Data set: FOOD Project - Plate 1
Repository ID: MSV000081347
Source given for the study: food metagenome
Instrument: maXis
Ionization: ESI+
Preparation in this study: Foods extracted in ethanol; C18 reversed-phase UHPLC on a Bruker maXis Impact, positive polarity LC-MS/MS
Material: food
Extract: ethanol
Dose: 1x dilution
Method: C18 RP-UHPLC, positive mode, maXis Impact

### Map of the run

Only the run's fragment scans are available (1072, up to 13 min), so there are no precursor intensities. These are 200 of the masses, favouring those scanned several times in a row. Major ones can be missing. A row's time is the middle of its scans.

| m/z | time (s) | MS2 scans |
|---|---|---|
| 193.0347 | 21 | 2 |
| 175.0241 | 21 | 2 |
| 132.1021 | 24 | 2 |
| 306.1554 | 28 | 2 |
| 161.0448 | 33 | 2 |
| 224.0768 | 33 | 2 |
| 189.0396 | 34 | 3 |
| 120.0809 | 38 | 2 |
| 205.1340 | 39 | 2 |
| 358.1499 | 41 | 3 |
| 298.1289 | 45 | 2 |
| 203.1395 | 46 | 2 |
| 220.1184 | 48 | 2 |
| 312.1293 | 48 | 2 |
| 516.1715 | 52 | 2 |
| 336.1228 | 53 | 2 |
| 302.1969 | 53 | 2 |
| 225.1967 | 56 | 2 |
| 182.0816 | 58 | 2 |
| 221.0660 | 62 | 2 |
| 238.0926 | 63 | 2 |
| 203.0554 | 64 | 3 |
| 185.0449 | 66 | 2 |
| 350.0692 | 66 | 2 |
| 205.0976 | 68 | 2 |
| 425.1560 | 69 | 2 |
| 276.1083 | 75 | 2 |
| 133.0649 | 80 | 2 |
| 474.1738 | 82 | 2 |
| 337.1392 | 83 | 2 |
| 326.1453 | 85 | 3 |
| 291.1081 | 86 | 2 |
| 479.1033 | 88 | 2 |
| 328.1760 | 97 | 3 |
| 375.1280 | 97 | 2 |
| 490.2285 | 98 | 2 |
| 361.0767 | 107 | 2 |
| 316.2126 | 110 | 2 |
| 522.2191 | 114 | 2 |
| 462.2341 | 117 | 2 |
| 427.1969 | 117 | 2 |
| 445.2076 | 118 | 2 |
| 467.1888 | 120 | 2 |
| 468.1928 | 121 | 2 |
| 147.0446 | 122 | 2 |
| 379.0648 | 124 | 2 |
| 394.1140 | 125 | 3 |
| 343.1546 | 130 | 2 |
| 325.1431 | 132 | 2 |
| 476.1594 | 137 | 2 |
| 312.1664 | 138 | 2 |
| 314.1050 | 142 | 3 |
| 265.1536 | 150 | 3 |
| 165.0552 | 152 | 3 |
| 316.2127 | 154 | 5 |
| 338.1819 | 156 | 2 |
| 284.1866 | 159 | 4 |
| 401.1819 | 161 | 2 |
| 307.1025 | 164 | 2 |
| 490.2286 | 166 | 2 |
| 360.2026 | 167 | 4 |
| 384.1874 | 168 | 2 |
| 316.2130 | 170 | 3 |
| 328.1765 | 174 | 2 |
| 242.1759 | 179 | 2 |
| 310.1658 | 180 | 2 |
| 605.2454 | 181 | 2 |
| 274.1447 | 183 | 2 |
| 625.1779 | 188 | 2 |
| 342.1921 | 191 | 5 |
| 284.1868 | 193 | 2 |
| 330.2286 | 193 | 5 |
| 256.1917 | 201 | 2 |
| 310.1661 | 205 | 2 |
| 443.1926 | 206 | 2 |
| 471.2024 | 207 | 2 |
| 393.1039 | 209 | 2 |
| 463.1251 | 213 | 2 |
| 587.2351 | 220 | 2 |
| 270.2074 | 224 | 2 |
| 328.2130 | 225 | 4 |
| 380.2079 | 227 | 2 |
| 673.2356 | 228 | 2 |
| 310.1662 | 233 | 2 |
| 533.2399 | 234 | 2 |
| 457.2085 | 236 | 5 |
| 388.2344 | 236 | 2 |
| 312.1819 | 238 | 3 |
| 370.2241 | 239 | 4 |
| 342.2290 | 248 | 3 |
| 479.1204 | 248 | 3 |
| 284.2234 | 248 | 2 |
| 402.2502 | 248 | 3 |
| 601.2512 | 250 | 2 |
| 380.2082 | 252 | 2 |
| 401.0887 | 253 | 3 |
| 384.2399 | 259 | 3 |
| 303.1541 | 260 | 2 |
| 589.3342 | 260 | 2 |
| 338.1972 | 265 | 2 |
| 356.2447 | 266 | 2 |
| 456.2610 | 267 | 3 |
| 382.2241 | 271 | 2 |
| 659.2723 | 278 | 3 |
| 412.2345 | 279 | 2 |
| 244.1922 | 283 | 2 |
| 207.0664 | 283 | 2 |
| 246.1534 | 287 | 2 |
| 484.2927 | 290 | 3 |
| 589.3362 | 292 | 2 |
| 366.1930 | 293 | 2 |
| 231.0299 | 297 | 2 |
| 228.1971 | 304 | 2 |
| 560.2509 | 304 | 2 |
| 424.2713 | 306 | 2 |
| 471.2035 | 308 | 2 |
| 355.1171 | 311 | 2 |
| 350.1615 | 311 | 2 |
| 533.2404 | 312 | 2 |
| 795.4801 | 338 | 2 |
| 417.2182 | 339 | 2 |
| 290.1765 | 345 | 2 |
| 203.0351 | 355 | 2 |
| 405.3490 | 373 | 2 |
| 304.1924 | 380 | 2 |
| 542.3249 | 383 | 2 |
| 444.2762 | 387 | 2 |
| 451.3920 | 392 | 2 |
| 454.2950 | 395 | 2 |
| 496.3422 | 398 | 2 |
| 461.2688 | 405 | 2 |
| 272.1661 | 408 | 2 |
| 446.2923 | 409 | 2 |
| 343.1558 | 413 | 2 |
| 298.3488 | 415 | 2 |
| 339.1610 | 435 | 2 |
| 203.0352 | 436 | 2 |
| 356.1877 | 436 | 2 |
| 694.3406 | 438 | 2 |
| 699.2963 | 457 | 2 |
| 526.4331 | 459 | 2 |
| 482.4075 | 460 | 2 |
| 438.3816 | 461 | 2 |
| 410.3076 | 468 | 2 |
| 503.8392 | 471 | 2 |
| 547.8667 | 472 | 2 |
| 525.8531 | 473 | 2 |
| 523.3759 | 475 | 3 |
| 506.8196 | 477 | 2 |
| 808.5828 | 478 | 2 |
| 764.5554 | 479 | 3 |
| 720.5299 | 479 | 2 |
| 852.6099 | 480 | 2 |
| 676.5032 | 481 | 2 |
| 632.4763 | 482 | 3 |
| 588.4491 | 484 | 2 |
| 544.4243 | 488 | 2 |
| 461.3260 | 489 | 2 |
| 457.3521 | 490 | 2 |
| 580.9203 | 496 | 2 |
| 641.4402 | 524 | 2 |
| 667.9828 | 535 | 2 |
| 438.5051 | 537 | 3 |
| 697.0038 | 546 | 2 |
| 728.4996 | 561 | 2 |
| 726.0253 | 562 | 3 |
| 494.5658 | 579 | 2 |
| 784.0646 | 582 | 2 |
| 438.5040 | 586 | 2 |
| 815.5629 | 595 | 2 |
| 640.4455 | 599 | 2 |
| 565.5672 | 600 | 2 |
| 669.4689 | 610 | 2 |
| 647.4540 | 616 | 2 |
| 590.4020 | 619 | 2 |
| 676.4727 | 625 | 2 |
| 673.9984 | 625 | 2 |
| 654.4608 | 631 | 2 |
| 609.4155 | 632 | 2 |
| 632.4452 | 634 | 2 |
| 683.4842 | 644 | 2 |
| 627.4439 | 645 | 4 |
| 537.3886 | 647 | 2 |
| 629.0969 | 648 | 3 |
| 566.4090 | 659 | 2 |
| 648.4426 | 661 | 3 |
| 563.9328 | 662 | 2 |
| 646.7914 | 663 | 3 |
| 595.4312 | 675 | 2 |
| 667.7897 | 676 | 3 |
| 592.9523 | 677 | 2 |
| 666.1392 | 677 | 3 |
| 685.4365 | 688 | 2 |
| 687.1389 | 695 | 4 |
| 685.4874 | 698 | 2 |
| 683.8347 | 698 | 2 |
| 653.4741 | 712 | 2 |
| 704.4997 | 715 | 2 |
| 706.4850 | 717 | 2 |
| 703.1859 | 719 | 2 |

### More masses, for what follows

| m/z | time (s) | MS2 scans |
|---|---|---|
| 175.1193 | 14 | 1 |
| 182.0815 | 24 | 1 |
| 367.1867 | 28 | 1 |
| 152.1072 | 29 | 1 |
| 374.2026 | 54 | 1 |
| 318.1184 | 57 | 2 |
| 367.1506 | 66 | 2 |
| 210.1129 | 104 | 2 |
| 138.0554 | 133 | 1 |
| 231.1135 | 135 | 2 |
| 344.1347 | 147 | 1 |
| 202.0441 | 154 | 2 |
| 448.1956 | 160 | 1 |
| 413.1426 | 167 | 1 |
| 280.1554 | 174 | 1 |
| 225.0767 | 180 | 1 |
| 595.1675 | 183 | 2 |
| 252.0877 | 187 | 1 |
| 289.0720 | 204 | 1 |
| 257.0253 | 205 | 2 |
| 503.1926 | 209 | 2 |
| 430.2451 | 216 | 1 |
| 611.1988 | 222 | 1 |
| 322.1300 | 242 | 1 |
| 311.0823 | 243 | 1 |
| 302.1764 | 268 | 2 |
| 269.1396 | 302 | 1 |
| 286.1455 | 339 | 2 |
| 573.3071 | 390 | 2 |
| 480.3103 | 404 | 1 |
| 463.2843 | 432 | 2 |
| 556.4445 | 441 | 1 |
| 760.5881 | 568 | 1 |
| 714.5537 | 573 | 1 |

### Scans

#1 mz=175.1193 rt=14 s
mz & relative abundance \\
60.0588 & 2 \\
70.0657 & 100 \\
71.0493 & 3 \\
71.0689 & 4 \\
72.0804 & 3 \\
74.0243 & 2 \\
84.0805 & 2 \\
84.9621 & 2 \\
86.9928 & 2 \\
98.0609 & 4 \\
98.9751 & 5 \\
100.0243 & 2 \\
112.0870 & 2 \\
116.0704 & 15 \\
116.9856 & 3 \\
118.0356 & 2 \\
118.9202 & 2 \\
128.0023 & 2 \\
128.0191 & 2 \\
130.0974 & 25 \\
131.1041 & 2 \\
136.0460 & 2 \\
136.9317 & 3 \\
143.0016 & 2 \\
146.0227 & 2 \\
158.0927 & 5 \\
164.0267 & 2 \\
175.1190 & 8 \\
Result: [M+H]+ of C6H14N4O2, probably Arginine, NC(N)=NCCCC(N)C(=O)O.
Peaks: 70.0657: C4H8N+; 116.0704: C5H10NO2+ loss of CH5N3; 130.0974: C5H12N3O+ loss of CH3NO; 158.0927: C6H12N3O2+ loss of NH3; 175.1190: C6H15N4O2+ precursor
Chance of each structure for C6H14N4O2 [M+H]+: Arginine, NC(N)=NCCCC(N)C(=O)O: 82%; something else: 18%

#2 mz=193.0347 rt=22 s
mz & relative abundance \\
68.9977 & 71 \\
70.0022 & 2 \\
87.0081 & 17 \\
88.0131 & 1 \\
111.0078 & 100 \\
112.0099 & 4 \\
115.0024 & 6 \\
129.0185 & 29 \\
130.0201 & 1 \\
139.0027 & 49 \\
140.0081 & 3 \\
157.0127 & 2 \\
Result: [M+H]+ of Citric acid (C6H8O7); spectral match. O=C(O)CC(O)(CC(=O)O)C(=O)O.
Peaks: 68.9977: C3HO2+; 87.0081: C3H3O3+; 111.0078: C5H3O3+; 115.0024: C4H3O4+ loss of C2H6O3; 129.0185: C5H5O4+ loss of CH2O2 + H2O

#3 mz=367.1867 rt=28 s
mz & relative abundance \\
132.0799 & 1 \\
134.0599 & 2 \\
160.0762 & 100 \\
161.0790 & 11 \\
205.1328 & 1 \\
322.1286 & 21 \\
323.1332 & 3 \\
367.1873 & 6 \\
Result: Tentatively CN(C)CCc1c[nH]c2ccc(OC3OC(CO)C(O)C(O)C3O)cc12 or a related isomer (C18H26N2O6, [M+H]+).
Peaks: 160.0762: C10H10NO+; 322.1286: C16H20NO6+ loss of C2H7N; 367.1873: C18H27N2O6+ precursor

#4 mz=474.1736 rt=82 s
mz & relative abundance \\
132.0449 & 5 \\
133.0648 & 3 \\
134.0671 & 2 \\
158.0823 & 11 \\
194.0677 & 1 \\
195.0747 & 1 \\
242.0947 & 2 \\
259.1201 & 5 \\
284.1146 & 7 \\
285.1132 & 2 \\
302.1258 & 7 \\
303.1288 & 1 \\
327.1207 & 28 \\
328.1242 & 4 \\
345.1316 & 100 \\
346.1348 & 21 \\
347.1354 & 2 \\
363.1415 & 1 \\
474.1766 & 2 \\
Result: [M+H]+ of C20H23N7O7; probably Folinic acid, Nc1nc(=O)c2c([nH]1)NCC(CNc1ccc(C(=O)NC(CCC(=O)O)C(=O)O)cc1)N2C=O or a near isomer.
Peaks: 132.0449: C8H6NO+; 158.0823: C7H12NO3+; 345.1316: C15H17N6O4+; 474.1766: C20H24N7O7+ precursor
Chance of each structure for C20H23N7O7 [M+H]+: Folinic acid, Nc1nc(=O)c2c([nH]1)NCC(CNc1ccc(C(=O)NC(CCC(=O)O)C(=O)O)cc1)N2C=O: 37%; CN1C(=O)c2nc(N)nc(=O)n2CC1CNc1ccc(C(=O)NC(CCC(=O)O)C(=O)O)cc1: 5%; 10-Formyltetrahydrofolate, Nc1nc2c(c(=O)[nH]1)NC(CN(C=O)c1ccc(C(=O)NC(CCC(=O)O)C(=O)O)cc1)CN2: 3%; something else: 55%

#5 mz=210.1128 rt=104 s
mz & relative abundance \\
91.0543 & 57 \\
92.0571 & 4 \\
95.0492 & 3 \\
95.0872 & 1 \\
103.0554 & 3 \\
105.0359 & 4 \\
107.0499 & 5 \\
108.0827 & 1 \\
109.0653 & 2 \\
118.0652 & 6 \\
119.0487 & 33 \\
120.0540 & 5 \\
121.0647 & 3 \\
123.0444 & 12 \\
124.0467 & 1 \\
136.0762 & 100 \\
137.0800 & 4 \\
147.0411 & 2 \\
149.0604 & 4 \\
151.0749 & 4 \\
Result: Tyrosine ethyl ester, CCOC(=O)C(N)Cc1ccc(O)cc1; C11H15NO3, [M+H]+. No standard was run.
Peaks: 91.0543: C7H7+ benzyl/tropylium; 107.0499: C7H7O+ hydroxybenzyl; 118.0652: C8H8N+ loss of C3H8O3; 119.0487: C8H7O+ loss of C3H9NO2; 123.0444: C7H7O2+ loss of C4H9NO; 136.0762: C8H10NO+ tyrosine immonium; 149.0604: C9H9O2+ loss of C2H7NO
Chance of each structure for C11H15NO3 [M+H]+: Tyrosine ethyl ester, CCOC(=O)C(N)Cc1ccc(O)cc1: 93%; something else: 7%

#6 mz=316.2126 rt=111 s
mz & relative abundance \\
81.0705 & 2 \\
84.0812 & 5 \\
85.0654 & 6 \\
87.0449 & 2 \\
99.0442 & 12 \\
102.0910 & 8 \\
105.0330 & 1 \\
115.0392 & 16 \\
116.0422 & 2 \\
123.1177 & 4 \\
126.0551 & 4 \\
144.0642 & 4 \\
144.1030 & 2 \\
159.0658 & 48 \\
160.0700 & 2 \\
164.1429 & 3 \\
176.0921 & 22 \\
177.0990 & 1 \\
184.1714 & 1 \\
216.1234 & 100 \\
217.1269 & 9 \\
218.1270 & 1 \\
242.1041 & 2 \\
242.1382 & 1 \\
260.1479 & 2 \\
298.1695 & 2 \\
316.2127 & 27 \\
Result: [M+H]+ of C16H29NO5; best candidate, uncertain: COC(=O)CCC(=O)OCCN1C(C)(C)CC(O)CC1(C)C.
Peaks: 84.0812: C5H10N+; 85.0654: C5H9O+; 99.0442: C5H7O2+; 102.0910: C5H12NO+; 115.0392: C5H7O3+; 159.0658: C7H11O4+; 176.0921: C7H14NO4+; 216.1234: C10H18NO4+; 316.2127: C16H30NO5+ precursor
Chance of each structure for C16H29NO5 [M+H]+: COC(=O)CCC(=O)OCCN1C(C)(C)CC(O)CC1(C)C: 65%; C=C(CC(=O)OC)OOCCN1C(C)(C)CC(O)CC1(C)C: 6%; COC(=O)CCC(=O)OCCN1C(C)(C)CCC(O)C1(C)C: 3%; something else: 26%

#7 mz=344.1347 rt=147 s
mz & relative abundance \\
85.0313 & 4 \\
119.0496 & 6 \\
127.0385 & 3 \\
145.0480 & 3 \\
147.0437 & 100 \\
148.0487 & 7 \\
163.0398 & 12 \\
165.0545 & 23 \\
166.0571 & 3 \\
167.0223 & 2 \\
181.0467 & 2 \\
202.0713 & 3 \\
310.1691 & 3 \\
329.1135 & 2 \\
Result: Tentatively Coumaroyl Hexoside, O=C(C=Cc1ccc(O)cc1)OC1OC(CO)C(O)C(O)C1O or a related isomer (C15H18O8, [M+NH4]+). Class: Cinnamic acids and derivatives.
Peaks: 119.0496: C8H7O+; 147.0437: C9H7O2+; 163.0398: C9H7O3+; 165.0545: C9H9O3+

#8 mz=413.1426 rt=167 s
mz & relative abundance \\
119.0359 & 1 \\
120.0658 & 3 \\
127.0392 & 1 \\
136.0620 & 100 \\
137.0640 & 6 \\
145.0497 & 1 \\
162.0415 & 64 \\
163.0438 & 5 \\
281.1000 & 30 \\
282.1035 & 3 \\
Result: Neutral formula C15H20N6O8 ([M+H]+); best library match N6-Threonylcarbamoyladenosine, SMILES CC(O)C(NC(=O)Nc1ncnc2c1ncn2C1OC(CO)C(O)C1O)C(=O)O.
Peaks: 119.0359: C5H3N4+; 120.0658: C4H10NO3+; 281.1000: C10H13N6O4+

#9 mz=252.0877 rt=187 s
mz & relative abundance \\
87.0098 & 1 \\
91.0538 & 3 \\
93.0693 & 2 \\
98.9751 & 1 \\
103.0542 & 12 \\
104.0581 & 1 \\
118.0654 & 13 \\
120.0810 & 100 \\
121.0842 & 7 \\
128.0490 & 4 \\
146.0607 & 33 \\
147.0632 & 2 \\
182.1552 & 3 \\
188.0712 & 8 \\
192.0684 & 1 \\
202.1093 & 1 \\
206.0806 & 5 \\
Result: [M+H]+ of C12H13NO5; best candidate, uncertain: n-carboxyacetyl-d-phenylalanine, O=C(O)CC(=O)NC(Cc1ccccc1)C(=O)O.
Peaks: 103.0542: C8H7+; 118.0654: C8H8N+; 120.0810: C8H10N+; 128.0490: C9H6N+; 146.0607: C9H8NO+; 188.0712: C11H10NO2+ loss of CH2O2 + H2O; 206.0806: C11H12NO3+ loss of CH2O2
Chance of each structure for C12H13NO5 [M+H]+: n-carboxyacetyl-d-phenylalanine, O=C(O)CC(=O)NC(Cc1ccccc1)C(=O)O: 52%; something else: 48%

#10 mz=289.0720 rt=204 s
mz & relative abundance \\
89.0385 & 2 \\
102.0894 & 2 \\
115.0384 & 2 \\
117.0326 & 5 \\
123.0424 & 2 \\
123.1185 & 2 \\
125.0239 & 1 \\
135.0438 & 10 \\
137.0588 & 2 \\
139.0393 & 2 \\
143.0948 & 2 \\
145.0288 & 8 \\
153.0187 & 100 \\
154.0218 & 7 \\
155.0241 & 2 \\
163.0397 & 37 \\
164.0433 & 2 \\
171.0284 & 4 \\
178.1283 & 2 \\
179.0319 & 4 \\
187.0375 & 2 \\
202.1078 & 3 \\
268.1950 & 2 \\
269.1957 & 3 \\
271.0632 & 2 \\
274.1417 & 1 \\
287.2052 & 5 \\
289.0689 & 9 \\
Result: Eriodictyol, C15H12O6, [M+H]+, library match (level 2). SMILES O=C1CC(c2ccc(O)c(O)c2)Oc2cc(O)cc(O)c21 Could also be O=C1c2cc(O)cc(O)c2OCC1c1ccc(O)c(O)c1.
Peaks: 89.0385: C7H5+; 135.0438: C8H7O2+; 139.0393: C7H7O3+; 145.0288: C9H5O2+; 153.0187: C7H5O4+; 163.0397: C9H7O3+; 271.0632: C15H11O5+ loss of H2O; 289.0689: C15H13O6+ precursor

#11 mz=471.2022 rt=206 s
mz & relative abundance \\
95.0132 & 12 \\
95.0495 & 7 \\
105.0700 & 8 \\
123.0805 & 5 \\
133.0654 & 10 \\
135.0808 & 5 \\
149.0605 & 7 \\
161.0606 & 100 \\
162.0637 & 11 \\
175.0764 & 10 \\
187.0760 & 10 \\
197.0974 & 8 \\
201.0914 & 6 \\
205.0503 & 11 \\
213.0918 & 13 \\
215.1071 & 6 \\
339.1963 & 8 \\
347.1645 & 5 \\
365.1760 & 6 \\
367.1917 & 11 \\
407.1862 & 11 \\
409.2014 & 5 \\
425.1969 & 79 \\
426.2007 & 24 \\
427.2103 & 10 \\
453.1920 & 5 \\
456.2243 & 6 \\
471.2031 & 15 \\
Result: Formula C26H30O8, ion [M+H]+. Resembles Limonin (CC1(C)OC2CC(=O)OCC23C1CC(=O)C1(C)C3CCC2(C)C(c3ccoc3)OC(=O)C3OC321) but not peak for peak; possibly an isomer.
Peaks: 95.0132: C5H3O2+; 95.0495: C6H7O+; 105.0700: C8H9+; 133.0654: C9H9O+; 135.0808: C9H11O+; 149.0605: C9H9O2+; 161.0606: C10H9O2+; 175.0764: C11H11O2+; 187.0760: C12H11O2+; 197.0974: C14H13O+; 201.0914: C13H13O2+; 205.0503: C11H9O4+; 213.0918: C14H13O2+; 215.1071: C14H15O2+; 339.1963: C22H27O3+; 365.1760: C23H25O4+; 367.1917: C23H27O4+; 407.1862: C25H27O5+ loss of CH2O2 + H2O; 409.2014: C25H29O5+ loss of CH2O3; 425.1969: C25H29O6+ loss of CH2O2; 427.2103: C25H31O6+ loss of CO2; 453.1920: C26H29O7+ loss of H2O; 471.2031: C26H31O8+ precursor

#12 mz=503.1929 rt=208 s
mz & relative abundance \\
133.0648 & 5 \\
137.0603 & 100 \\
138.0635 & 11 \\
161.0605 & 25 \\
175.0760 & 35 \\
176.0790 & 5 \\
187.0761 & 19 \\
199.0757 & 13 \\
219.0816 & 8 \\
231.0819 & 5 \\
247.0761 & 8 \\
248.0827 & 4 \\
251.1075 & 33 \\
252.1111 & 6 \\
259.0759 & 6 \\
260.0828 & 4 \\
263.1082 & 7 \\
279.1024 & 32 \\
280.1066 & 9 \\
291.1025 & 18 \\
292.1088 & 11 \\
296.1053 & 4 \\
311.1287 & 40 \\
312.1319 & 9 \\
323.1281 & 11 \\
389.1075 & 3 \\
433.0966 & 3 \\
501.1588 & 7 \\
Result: C26H32O11, seen as [M+H-H2O]+. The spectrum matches Dehydrodiconiferyl alcohol 4-O-beta-D-glucopyranoside, OC1C(Oc2ccc(C3Oc4c(OC)cc(C=CCO)cc4C3CO)cc2OC)OC(CO)C(O)C1O (MSI level 2). Regioisomers cannot be ruled out by MS2.
Peaks: 133.0648: C9H9O+; 137.0603: C8H9O2+; 161.0605: C10H9O2+; 175.0760: C11H11O2+; 187.0761: C12H11O2+; 199.0757: C13H11O2+; 219.0816: C16H11O+; 231.0819: C17H11O+; 247.0761: C17H11O2+; 251.1075: C17H15O2+; 259.0759: C18H11O2+; 263.1082: C18H15O2+; 279.1024: C18H15O3+; 291.1025: C19H15O3+; 292.1088: C19H16O3+•; 311.1287: C19H19O4+; 323.1281: C20H19O4+

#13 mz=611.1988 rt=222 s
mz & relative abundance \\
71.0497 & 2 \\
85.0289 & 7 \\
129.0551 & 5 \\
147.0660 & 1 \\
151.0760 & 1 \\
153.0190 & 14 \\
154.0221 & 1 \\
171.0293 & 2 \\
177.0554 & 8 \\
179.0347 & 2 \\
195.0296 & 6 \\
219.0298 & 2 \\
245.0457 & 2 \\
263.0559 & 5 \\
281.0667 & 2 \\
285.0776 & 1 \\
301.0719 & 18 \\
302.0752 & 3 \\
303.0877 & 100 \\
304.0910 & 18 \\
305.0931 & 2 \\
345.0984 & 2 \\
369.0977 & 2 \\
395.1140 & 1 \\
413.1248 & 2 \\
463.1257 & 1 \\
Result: Tentatively Hesperidin, COc1ccc(C2CC(=O)c3c(O)cc(OC4OC(COC5OC(C)C(O)C(O)C5O)C(O)C(O)C4O)cc3O2)cc1O or a related isomer (C28H34O15, [M+H]+).
Peaks: 85.0289: C4H5O2+; 129.0551: C6H9O3+; 153.0190: C7H5O4+; 177.0554: C10H9O3+; 195.0296: C9H7O5+; 263.0559: C13H11O6+; 301.0719: C16H13O6+; 303.0877: C16H15O6+

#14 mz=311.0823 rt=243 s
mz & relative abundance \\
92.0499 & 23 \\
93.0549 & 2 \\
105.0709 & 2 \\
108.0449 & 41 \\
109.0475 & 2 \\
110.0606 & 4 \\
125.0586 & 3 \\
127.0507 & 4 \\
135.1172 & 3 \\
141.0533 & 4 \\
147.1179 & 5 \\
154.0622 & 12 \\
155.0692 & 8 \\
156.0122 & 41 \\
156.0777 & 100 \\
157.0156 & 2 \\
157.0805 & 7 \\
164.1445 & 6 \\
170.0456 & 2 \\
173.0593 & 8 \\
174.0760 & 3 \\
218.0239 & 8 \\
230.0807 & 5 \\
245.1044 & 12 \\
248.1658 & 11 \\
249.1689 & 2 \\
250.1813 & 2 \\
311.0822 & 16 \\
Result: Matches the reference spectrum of Sulfadimethoxine. Formula C12H14N4O4S, ion [M+H]+, structure c1(OC)cc(NS(=O)(=O)c2ccc(N)cc2)nc(OC)n1. Ambiguous: Sulfadoxine (COc1ncnc(NS(=O)(=O)c2ccc(N)cc2)c1OC) fits too.
Peaks: 92.0499: C6H6N+; 108.0449: C6H6NO+; 110.0606: C6H8NO+; 127.0507: C5H7N2O2+; 154.0622: C6H8N3O2+; 156.0122: C6H6NO2S+; 156.0777: C6H10N3O2+; 218.0239: C6H8N3O4S+ loss of C6H7N; 245.1044: C12H13N4O2+ loss of H2O2S; 311.0822: C12H15N4O4S+ precursor

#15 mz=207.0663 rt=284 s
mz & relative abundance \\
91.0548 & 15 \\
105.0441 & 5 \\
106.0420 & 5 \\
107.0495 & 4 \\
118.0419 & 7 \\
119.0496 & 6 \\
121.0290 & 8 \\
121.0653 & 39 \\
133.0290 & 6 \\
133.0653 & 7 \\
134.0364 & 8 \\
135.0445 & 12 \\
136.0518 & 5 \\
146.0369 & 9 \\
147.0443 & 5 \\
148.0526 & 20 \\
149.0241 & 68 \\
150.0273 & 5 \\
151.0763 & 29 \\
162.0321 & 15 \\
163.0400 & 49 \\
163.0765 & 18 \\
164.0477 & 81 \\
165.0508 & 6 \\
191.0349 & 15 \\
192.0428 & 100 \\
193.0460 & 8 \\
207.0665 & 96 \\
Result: Putatively Citropten (C11H10O4, [M+H]+): COc1cc(OC)c2ccc(=O)oc2c1.
Peaks: 91.0548: C7H7+; 107.0495: C7H7O+; 119.0496: C8H7O+ loss of C3H4O3; 121.0290: C7H5O2+ loss of C4H6O2; 121.0653: C8H9O+ loss of C3H2O3; 133.0290: C8H5O2+ loss of C3H6O2; 133.0653: C9H9O+ loss of C2H2O3; 135.0445: C8H7O2+ loss of C3H4O2; 147.0443: C9H7O2+ loss of C2H4O2; 148.0526: C9H8O2+•; 149.0241: C8H5O3+ loss of C3H6O; 151.0763: C9H11O2+ loss of C2O2; 162.0321: C9H6O3+•; 163.0400: C9H7O3+ loss of C2H4O; 163.0765: C10H11O2+ loss of CO2; 164.0477: C9H8O3+•; 191.0349: C10H7O4+ loss of CH4; 192.0428: C10H8O4+•; 207.0665: C11H11O4+ precursor

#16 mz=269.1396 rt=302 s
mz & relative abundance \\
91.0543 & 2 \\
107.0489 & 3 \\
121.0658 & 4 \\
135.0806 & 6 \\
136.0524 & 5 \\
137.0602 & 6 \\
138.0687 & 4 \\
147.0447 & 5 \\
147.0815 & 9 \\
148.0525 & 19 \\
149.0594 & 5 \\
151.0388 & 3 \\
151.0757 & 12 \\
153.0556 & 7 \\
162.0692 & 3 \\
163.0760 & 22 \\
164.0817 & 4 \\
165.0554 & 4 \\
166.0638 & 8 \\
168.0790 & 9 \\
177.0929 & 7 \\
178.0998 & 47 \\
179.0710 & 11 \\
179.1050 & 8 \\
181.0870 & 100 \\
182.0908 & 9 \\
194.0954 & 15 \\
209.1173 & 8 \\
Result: [M+H]+ of C14H20O5; best candidate, uncertain: 3-(3,4,5-trimethoxyphenyl)propyl acetate, COc1cc(CCCOC(C)=O)cc(OC)c1OC.
Peaks: 121.0658: C8H9O+; 135.0806: C9H11O+; 137.0602: C8H9O2+; 147.0447: C9H7O2+; 147.0815: C10H11O+; 148.0525: C9H8O2+•; 149.0594: C9H9O2+; 151.0757: C9H11O2+; 153.0556: C8H9O3+; 163.0760: C10H11O2+; 177.0929: C11H13O2+ loss of C3H8O3; 178.0998: C11H14O2+•; 179.0710: C10H11O3+ loss of C4H10O2; 181.0870: C10H13O3+ loss of C4H8O2; 194.0954: C11H14O3+•; 209.1173: C12H17O3+ loss of C2H4O2
Chance of each structure for C14H20O5 [M+H]+: 3-(3,4,5-trimethoxyphenyl)propyl acetate, COc1cc(CCCOC(C)=O)cc(OC)c1OC: 61%; CCC(OC(C)=O)c1cc(OC)c(OC)c(OC)c1: 3%; something else: 36%

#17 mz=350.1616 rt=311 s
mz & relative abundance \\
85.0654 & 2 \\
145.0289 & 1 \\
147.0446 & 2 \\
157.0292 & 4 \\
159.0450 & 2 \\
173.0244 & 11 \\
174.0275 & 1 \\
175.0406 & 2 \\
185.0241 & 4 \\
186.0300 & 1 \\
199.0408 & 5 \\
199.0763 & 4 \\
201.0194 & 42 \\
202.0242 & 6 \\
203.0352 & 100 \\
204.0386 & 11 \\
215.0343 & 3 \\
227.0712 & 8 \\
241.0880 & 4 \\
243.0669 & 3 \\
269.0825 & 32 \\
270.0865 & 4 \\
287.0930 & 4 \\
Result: [M+NH4]+ of C18H20O6; best candidate, uncertain: CCOC(C)(C)C(O)COc1c2occc2cc2ccc(=O)oc12.
Peaks: 203.0352: C11H7O4+; 241.0880: C15H13O3+; 269.0825: C16H13O4+
Chance of each structure for C18H20O6 [M+NH4]+: CCOC(C)(C)C(O)COc1c2occc2cc2ccc(=O)oc12: 57%; something else: 43%

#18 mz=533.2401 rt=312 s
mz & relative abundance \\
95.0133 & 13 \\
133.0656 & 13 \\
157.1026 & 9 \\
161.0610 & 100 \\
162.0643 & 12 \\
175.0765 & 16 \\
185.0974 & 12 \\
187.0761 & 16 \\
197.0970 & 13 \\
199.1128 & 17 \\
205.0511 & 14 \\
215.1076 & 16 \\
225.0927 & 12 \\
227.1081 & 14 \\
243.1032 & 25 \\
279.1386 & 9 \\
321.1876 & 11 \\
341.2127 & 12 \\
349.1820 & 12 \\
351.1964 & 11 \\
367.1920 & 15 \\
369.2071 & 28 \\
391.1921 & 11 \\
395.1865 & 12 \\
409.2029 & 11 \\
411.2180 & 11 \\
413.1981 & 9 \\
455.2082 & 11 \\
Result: Tentatively Nomilinic acid, CC(=O)OC(CC(=O)O)C1(C)C(C(C)(C)O)CC(=O)C2(C)C1CCC1(C)C(c3ccoc3)OC(=O)C3OC312 or a related isomer (C28H36O10, [M+H]+).
Peaks: 95.0133: C5H3O2+; 133.0656: C9H9O+; 157.1026: C12H13+; 161.0610: C10H9O2+; 175.0765: C11H11O2+; 185.0974: C13H13O+; 187.0761: C12H11O2+; 197.0970: C14H13O+; 199.1128: C14H15O+; 205.0511: C11H9O4+; 215.1076: C14H15O2+; 225.0927: C15H13O2+; 227.1081: C15H15O2+; 243.1032: C15H15O3+; 279.1386: C19H19O2+; 321.1876: C22H25O2+; 341.2127: C22H29O3+; 349.1820: C23H25O3+; 351.1964: C23H27O3+; 367.1920: C23H27O4+; 369.2071: C23H29O4+; 391.1921: C25H27O4+; 395.1865: C24H27O5+; 409.2029: C25H29O5+; 411.2180: C25H31O5+; 413.1981: C24H29O6+; 455.2082: C26H31O7+ loss of C2H6O3
Chance of each structure for C28H36O10 [M+H]+: Nomilinic acid, CC(=O)OC(CC(=O)O)C1(C)C(C(C)(C)O)CC(=O)C2(C)C1CCC1(C)C(c3ccoc3)OC(=O)C3OC312: 30%; CC(=O)OC(C)(C)C1C(=O)CC2(C)C(CCC3(C)C(c4ccoc4)OC(=O)C4OC432)C1(C)C(O)CC(=O)O: 6%; CC(=O)OC1CC2C(C)(C)OC(=O)CC(O)C2(C)C2C(O)CC3(C)C(c4ccoc4)OC(=O)C4OC43C12C: 5%; something else: 59%

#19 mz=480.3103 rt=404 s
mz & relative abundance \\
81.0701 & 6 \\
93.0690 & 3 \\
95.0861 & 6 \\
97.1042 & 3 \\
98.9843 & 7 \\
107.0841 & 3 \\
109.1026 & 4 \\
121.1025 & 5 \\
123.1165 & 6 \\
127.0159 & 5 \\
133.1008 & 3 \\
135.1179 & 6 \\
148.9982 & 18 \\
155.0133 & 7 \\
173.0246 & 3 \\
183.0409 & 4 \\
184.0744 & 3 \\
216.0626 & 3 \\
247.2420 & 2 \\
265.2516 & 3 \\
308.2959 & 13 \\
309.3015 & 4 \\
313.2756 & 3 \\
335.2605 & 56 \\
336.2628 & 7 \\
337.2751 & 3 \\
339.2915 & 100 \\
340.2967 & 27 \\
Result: LPE 18:1, C23H46NO7P, [M+H]+; lysophosphatidylethanolamine by its class-specific fragments.
Peaks: 81.0701: C6H9+; 95.0861: C7H11+; 98.9843: H4O4P+; 109.1026: C8H13+; 121.1025: C9H13+; 123.1165: C9H15+; 127.0159: C2H8O4P+; 135.1179: C10H15+; 308.2959: C20H38NO+; 335.2605: C21H35O3+; 339.2915: C21H39O3+

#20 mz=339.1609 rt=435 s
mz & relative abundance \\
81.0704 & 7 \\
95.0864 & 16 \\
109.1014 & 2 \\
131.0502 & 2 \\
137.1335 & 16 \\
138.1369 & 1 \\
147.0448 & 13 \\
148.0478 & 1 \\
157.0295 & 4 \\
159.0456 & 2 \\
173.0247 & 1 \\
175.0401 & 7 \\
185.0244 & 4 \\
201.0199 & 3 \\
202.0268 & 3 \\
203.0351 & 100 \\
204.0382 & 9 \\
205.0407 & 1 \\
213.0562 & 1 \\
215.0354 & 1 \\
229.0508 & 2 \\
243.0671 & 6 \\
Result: [M+H]+ of C21H22O4; probably 8-geranyloxypsoralen, CC(C)=CCCC(C)=CCOc1c2occc2cc2ccc(=O)oc12 or a near isomer.
Peaks: 81.0704: C6H9+; 95.0864: C7H11+; 137.1335: C10H17+; 147.0448: C9H7O2+; 175.0401: C10H7O3+; 203.0351: C11H7O4+; 243.0671: C14H11O4+ loss of C7H12
Chance of each structure for C21H22O4 [M+H]+: 8-geranyloxypsoralen, CC(C)=CCCC(C)=CCOc1c2occc2cc2ccc(=O)oc12: 26%; CC1=C(COc2c3occc3cc3ccc(=O)oc23)CC(C)(C)CC1: 8%; something else: 66%

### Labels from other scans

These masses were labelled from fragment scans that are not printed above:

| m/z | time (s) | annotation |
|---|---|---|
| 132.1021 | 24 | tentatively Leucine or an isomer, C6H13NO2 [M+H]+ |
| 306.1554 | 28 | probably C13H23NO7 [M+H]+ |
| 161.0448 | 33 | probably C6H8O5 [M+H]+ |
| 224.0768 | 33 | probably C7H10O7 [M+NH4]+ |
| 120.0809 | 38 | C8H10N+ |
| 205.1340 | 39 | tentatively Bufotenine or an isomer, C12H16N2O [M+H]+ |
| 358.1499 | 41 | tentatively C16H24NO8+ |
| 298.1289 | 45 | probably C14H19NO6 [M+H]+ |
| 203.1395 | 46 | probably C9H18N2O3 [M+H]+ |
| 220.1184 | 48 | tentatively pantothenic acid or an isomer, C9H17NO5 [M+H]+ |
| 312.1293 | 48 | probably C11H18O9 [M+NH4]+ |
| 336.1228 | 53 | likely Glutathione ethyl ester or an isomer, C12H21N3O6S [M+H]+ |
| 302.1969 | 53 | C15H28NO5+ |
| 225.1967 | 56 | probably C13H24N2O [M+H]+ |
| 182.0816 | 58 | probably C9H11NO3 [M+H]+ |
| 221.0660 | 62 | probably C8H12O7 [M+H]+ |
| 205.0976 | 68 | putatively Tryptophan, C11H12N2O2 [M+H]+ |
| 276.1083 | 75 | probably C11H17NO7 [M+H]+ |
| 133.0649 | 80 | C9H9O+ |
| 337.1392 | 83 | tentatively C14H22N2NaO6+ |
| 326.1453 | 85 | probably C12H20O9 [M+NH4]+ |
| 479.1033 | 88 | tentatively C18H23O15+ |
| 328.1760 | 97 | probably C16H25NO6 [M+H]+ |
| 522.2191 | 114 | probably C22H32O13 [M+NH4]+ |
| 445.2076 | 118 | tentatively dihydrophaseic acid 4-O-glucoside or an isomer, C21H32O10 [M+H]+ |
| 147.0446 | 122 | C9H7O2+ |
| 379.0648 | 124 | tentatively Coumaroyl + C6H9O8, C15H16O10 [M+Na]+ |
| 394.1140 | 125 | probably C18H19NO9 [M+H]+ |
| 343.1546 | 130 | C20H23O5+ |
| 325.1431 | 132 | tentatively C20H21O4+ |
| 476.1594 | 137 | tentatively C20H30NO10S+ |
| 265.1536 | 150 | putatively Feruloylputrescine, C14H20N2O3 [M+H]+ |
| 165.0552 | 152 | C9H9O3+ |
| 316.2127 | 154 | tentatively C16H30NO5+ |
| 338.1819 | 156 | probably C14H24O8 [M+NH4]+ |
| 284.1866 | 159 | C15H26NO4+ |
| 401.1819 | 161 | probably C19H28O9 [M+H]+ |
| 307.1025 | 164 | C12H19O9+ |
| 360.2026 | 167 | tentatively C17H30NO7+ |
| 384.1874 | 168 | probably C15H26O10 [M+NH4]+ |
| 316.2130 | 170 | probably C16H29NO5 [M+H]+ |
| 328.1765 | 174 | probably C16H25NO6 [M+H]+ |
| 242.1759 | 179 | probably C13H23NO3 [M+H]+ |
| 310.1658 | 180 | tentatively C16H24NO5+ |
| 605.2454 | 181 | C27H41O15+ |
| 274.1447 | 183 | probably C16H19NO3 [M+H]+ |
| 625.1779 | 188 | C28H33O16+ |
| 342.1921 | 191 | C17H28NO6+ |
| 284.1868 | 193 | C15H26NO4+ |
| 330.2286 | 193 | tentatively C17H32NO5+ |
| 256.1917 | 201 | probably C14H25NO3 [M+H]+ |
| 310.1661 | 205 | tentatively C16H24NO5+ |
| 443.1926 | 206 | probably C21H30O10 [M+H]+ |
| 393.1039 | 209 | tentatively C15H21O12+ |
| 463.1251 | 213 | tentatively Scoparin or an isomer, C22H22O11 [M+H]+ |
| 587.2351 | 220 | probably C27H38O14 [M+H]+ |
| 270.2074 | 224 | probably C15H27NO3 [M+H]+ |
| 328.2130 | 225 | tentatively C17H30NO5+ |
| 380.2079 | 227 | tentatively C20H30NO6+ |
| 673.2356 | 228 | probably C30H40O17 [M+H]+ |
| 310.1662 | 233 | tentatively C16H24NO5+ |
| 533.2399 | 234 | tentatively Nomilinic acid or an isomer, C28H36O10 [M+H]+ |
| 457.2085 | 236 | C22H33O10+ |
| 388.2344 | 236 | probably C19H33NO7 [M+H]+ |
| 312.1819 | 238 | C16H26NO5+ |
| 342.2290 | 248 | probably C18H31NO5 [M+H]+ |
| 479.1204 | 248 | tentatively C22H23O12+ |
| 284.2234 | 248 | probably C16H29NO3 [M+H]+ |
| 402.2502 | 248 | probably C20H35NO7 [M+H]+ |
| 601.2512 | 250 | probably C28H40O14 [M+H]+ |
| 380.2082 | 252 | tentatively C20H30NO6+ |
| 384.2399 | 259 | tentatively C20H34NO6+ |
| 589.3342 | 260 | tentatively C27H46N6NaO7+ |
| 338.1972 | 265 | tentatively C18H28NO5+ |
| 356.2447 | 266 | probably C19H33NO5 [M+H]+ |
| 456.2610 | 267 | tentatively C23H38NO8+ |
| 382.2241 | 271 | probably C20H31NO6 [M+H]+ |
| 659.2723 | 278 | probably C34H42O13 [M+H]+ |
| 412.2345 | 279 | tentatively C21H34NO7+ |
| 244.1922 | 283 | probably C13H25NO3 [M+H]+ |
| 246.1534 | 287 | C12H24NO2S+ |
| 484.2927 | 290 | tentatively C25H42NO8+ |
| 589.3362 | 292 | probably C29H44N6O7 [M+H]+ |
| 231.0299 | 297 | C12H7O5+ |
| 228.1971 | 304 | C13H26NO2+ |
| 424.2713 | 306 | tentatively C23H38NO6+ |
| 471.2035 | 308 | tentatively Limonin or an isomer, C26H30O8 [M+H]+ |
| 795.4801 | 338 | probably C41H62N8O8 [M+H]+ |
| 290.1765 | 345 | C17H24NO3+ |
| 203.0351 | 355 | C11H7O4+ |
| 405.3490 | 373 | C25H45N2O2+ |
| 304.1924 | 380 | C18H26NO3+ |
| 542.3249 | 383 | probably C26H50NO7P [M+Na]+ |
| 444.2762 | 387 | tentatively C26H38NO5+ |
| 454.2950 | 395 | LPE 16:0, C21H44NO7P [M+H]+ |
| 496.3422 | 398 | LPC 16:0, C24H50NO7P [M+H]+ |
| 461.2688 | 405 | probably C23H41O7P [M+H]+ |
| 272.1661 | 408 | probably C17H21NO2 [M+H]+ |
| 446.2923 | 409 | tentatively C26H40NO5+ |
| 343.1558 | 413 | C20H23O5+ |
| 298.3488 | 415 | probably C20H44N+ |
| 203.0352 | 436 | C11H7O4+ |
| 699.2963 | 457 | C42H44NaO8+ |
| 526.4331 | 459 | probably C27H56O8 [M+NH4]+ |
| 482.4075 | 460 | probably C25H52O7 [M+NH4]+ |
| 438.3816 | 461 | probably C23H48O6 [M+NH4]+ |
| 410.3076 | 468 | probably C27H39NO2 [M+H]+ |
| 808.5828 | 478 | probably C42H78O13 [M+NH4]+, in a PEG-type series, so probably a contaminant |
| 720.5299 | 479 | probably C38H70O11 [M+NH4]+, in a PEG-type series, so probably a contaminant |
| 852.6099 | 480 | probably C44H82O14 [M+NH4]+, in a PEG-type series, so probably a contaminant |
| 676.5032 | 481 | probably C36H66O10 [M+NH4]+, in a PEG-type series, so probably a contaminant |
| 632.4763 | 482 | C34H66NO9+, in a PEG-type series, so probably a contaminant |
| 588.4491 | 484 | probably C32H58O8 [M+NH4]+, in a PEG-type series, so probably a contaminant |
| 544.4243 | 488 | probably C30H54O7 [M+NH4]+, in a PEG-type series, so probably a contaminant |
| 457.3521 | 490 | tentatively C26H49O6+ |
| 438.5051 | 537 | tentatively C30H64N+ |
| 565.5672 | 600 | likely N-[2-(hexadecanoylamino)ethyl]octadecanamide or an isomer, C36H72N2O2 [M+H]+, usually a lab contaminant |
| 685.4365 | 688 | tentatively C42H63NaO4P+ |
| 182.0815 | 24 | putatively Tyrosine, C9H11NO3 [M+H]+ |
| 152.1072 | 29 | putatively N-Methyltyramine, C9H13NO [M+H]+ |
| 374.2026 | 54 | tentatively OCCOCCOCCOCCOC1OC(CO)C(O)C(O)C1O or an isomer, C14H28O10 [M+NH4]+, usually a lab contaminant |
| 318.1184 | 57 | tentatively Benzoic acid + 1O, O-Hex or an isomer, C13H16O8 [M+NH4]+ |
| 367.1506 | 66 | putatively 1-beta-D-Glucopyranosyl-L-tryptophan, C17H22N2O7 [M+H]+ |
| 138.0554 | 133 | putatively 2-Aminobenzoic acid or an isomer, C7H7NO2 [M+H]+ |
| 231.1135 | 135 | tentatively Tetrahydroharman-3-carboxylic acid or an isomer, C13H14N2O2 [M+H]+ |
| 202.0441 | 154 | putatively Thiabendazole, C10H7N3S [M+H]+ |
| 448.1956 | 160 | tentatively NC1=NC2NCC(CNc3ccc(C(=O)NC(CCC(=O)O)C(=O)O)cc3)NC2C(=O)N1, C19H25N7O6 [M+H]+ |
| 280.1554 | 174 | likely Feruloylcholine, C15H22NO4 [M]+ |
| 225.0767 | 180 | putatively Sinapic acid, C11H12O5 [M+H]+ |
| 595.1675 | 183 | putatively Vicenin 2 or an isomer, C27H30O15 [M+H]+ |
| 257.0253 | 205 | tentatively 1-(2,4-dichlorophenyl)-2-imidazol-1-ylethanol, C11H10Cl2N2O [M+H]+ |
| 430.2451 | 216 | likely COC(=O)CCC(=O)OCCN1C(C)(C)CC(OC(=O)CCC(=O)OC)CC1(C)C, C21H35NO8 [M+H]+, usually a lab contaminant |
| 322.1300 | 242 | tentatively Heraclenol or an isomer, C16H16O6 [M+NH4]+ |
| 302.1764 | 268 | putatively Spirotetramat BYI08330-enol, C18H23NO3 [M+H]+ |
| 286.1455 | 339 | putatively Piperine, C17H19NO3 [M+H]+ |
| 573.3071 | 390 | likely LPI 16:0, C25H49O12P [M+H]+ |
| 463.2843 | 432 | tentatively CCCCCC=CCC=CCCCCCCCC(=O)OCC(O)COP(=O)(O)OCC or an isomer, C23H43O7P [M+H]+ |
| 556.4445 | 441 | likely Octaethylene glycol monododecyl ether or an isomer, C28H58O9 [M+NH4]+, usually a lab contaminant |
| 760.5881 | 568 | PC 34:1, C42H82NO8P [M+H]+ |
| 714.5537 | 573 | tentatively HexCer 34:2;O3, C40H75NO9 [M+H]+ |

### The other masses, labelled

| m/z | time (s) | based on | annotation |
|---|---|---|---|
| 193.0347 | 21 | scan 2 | putatively Citric acid, C6H8O7 [M+H]+ |
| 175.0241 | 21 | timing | probably [M+H-H2O]+ of the molecule that gives 193.0347 (putatively Citric acid) |
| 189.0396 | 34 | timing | probably [M+H-H2O]+ of the molecule that gives 224.0768 (C7H10O7) |
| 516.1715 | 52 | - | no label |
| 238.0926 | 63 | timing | probably [M+NH4]+ of the molecule that gives 221.0660 (C8H12O7) |
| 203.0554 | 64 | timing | probably [M+H-H2O]+ of the molecule that gives 221.0660 (C8H12O7) |
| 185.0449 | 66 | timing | probably [M+H-2H2O]+ of the molecule that gives 221.0660 (C8H12O7) |
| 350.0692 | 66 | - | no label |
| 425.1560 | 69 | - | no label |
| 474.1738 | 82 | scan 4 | likely Folinic acid or an isomer, C20H23N7O7 [M+H]+ |
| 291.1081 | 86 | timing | probably [M+H-H2O]+ of the molecule that gives 326.1453 (C12H20O9) |
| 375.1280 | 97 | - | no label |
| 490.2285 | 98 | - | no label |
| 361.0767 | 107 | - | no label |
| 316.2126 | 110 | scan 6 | tentatively COC(=O)CCC(=O)OCCN1C(C)(C)CC(O)CC1(C)C, C16H29NO5 [M+H]+, usually a lab contaminant |
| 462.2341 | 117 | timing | probably [M+NH4]+ of the molecule that gives 445.2076 (tentatively dihydrophaseic acid 4-O-glucoside or an isomer) |
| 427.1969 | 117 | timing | probably [M+H-H2O]+ of the molecule that gives 445.2076 (tentatively dihydrophaseic acid 4-O-glucoside or an isomer) |
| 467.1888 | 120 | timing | probably [M+Na]+ of the molecule that gives 445.2076 (tentatively dihydrophaseic acid 4-O-glucoside or an isomer) |
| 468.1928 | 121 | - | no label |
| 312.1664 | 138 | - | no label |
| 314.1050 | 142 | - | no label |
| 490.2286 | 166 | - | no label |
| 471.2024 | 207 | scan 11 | tentatively Limonin or an isomer, C26H30O8 [M+H]+ |
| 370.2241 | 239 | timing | probably [M+H-H2O]+ of the molecule that gives 388.2344 (C19H33NO7) |
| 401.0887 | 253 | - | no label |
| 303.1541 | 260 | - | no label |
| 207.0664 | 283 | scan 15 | putatively Citropten, C11H10O4 [M+H]+ |
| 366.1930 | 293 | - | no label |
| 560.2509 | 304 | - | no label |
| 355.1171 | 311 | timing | probably [M+Na]+ of the molecule that gives 350.1615 (tentatively CCOC(C)(C)C(O)COc1c2occc2cc2ccc(=O)oc12) |
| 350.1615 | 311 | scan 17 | tentatively CCOC(C)(C)C(O)COc1c2occc2cc2ccc(=O)oc12, C18H20O6 [M+NH4]+ |
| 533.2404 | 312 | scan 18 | tentatively Nomilinic acid or an isomer, C28H36O10 [M+H]+ |
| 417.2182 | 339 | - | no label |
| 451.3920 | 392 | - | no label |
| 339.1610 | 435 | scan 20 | likely 8-geranyloxypsoralen or an isomer, C21H22O4 [M+H]+ |
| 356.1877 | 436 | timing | probably [M+NH4]+ of the molecule that gives 339.1610 (likely 8-geranyloxypsoralen or an isomer) |
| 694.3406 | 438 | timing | probably [2M+NH4]+ of the molecule that gives 339.1610 (likely 8-geranyloxypsoralen or an isomer) |
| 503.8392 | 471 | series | probably an ethoxylated polymer, in a series with steps of C2H4O |
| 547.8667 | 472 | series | probably an ethoxylated polymer, in a series with steps of C2H4O |
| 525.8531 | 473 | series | probably an ethoxylated polymer, in a series with steps of C2H4O |
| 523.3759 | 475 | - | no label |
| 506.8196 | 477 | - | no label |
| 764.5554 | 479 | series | probably an ethoxylated polymer, in a series with steps of C2H4O |
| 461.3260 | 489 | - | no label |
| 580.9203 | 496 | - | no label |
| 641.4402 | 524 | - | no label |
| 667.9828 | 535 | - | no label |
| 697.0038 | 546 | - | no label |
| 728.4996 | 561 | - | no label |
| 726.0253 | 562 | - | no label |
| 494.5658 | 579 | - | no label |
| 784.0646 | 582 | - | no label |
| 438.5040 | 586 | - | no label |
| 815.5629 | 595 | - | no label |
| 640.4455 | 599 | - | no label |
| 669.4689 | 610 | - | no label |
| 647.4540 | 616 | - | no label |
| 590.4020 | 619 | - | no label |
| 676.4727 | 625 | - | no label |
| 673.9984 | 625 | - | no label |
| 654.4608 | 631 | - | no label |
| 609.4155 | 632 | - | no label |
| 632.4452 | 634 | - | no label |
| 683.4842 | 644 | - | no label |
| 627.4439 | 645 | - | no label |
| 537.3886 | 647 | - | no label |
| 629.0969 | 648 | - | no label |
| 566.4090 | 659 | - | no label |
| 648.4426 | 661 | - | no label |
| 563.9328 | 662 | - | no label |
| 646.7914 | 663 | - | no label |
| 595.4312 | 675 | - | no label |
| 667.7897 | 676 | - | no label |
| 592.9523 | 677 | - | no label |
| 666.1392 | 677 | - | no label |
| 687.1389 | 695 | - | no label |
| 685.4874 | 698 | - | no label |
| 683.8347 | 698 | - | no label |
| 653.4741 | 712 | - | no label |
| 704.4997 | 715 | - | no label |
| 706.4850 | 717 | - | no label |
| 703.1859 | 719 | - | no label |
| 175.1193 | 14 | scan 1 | likely Arginine, C6H14N4O2 [M+H]+ |
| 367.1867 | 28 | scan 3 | tentatively CN(C)CCc1c[nH]c2ccc(OC3OC(CO)C(O)C(O)C3O)cc12 or an isomer, C18H26N2O6 [M+H]+ |
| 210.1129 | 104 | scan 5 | Tyrosine ethyl ester, C11H15NO3 [M+H]+ |
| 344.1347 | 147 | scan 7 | tentatively Coumaroyl Hexoside or an isomer, C15H18O8 [M+NH4]+ |
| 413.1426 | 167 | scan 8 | putatively N6-Threonylcarbamoyladenosine, C15H20N6O8 [M+H]+ |
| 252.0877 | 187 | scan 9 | tentatively n-carboxyacetyl-d-phenylalanine, C12H13NO5 [M+H]+ |
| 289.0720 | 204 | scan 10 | putatively Eriodictyol or an isomer, C15H12O6 [M+H]+ |
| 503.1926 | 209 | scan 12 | putatively Dehydrodiconiferyl alcohol 4-O-beta-D-glucopyranoside or an isomer, C26H32O11 [M+H-H2O]+ |
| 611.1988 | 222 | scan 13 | tentatively Hesperidin or an isomer, C28H34O15 [M+H]+ |
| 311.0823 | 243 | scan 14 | putatively Sulfadimethoxine or an isomer, C12H14N4O4S [M+H]+, often an added standard |
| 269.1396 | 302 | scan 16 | tentatively 3-(3,4,5-trimethoxyphenyl)propyl acetate, C14H20O5 [M+H]+ |
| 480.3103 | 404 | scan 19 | LPE 18:1, C23H46NO7P [M+H]+ |

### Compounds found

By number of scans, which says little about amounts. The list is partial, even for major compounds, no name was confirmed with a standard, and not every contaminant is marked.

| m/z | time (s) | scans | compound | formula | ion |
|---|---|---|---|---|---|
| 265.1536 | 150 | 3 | putatively Feruloylputrescine | C14H20N2O3 | [M+H]+ |
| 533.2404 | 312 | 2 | tentatively Nomilinic acid or an isomer | C28H36O10 | [M+H]+ |
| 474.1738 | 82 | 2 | likely Folinic acid or an isomer | C20H23N7O7 | [M+H]+ |
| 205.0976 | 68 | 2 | putatively Tryptophan | C11H12N2O2 | [M+H]+ |
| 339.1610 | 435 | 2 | likely 8-geranyloxypsoralen or an isomer | C21H22O4 | [M+H]+ |
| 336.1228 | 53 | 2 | likely Glutathione ethyl ester or an isomer | C12H21N3O6S | [M+H]+ |
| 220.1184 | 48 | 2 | tentatively pantothenic acid or an isomer | C9H17NO5 | [M+H]+ |
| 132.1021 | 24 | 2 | tentatively Leucine or an isomer | C6H13NO2 | [M+H]+ |
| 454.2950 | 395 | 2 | LPE 16:0 | C21H44NO7P | [M+H]+ |
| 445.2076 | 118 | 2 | tentatively dihydrophaseic acid 4-O-glucoside or an isomer | C21H32O10 | [M+H]+ |
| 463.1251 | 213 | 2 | tentatively Scoparin or an isomer | C22H22O11 | [M+H]+ |
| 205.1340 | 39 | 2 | tentatively Bufotenine or an isomer | C12H16N2O | [M+H]+ |
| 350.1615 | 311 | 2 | tentatively CCOC(C)(C)C(O)COc1c2occc2cc2ccc(=O)oc12 | C18H20O6 | [M+NH4]+ |
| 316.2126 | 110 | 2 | tentatively COC(=O)CCC(=O)OCCN1C(C)(C)CC(O)CC1(C)C, usually a lab contaminant | C16H29NO5 | [M+H]+ |
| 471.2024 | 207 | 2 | tentatively Limonin or an isomer | C26H30O8 | [M+H]+ |
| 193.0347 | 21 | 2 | putatively Citric acid | C6H8O7 | [M+H]+ |
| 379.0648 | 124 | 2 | tentatively Coumaroyl + C6H9O8 | C15H16O10 | [M+Na]+ |
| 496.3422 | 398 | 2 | LPC 16:0 | C24H50NO7P | [M+H]+ |
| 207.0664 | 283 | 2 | putatively Citropten | C11H10O4 | [M+H]+ |
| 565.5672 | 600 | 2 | likely N-[2-(hexadecanoylamino)ethyl]octadecanamide or an isomer, usually a lab contaminant | C36H72N2O2 | [M+H]+ |
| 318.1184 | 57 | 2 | tentatively Benzoic acid + 1O, O-Hex or an isomer | C13H16O8 | [M+NH4]+ |
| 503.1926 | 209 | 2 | putatively Dehydrodiconiferyl alcohol 4-O-beta-D-glucopyranoside or an isomer | C26H32O11 | [M+H-H2O]+ |
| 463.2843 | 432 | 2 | tentatively CCCCCC=CCC=CCCCCCCCC(=O)OCC(O)COP(=O)(O)OCC or an isomer | C23H43O7P | [M+H]+ |
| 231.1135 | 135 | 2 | tentatively Tetrahydroharman-3-carboxylic acid or an isomer | C13H14N2O2 | [M+H]+ |
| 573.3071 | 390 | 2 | likely LPI 16:0 | C25H49O12P | [M+H]+ |
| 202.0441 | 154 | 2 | putatively Thiabendazole | C10H7N3S | [M+H]+ |
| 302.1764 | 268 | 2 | putatively Spirotetramat BYI08330-enol | C18H23NO3 | [M+H]+ |
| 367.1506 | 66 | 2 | putatively 1-beta-D-Glucopyranosyl-L-tryptophan | C17H22N2O7 | [M+H]+ |
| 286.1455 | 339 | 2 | putatively Piperine | C17H19NO3 | [M+H]+ |
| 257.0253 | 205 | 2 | tentatively 1-(2,4-dichlorophenyl)-2-imidazol-1-ylethanol | C11H10Cl2N2O | [M+H]+ |
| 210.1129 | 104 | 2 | Tyrosine ethyl ester | C11H15NO3 | [M+H]+ |
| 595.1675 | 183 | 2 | putatively Vicenin 2 or an isomer | C27H30O15 | [M+H]+ |
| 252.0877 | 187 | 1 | tentatively n-carboxyacetyl-d-phenylalanine | C12H13NO5 | [M+H]+ |
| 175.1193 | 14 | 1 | likely Arginine | C6H14N4O2 | [M+H]+ |
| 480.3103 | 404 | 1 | LPE 18:1 | C23H46NO7P | [M+H]+ |
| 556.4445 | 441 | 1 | likely Octaethylene glycol monododecyl ether or an isomer, usually a lab contaminant | C28H58O9 | [M+NH4]+ |
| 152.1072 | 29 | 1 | putatively N-Methyltyramine | C9H13NO | [M+H]+ |
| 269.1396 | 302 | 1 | tentatively 3-(3,4,5-trimethoxyphenyl)propyl acetate | C14H20O5 | [M+H]+ |
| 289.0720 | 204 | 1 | putatively Eriodictyol or an isomer | C15H12O6 | [M+H]+ |
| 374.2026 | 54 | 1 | tentatively OCCOCCOCCOCCOC1OC(CO)C(O)C(O)C1O or an isomer, usually a lab contaminant | C14H28O10 | [M+NH4]+ |
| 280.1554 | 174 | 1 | likely Feruloylcholine | C15H22NO4 | [M]+ |
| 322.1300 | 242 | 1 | tentatively Heraclenol or an isomer | C16H16O6 | [M+NH4]+ |
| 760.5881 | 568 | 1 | PC 34:1 | C42H82NO8P | [M+H]+ |
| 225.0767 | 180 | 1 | putatively Sinapic acid | C11H12O5 | [M+H]+ |
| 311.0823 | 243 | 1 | putatively Sulfadimethoxine or an isomer, often an added standard | C12H14N4O4S | [M+H]+ |
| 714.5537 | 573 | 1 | tentatively HexCer 34:2;O3 | C40H75NO9 | [M+H]+ |
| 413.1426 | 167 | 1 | putatively N6-Threonylcarbamoyladenosine | C15H20N6O8 | [M+H]+ |
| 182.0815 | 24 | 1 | putatively Tyrosine | C9H11NO3 | [M+H]+ |
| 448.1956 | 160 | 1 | tentatively NC1=NC2NCC(CNc3ccc(C(=O)NC(CCC(=O)O)C(=O)O)cc3)NC2C(=O)N1 | C19H25N7O6 | [M+H]+ |
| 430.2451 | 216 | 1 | likely COC(=O)CCC(=O)OCCN1C(C)(C)CC(OC(=O)CCC(=O)OC)CC1(C)C, usually a lab contaminant | C21H35NO8 | [M+H]+ |
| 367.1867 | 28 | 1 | tentatively CN(C)CCc1c[nH]c2ccc(OC3OC(CO)C(O)C(O)C3O)cc12 or an isomer | C18H26N2O6 | [M+H]+ |
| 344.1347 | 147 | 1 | tentatively Coumaroyl Hexoside or an isomer | C15H18O8 | [M+NH4]+ |
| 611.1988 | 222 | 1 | tentatively Hesperidin or an isomer | C28H34O15 | [M+H]+ |
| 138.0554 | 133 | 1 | putatively 2-Aminobenzoic acid or an isomer | C7H7NO2 | [M+H]+ |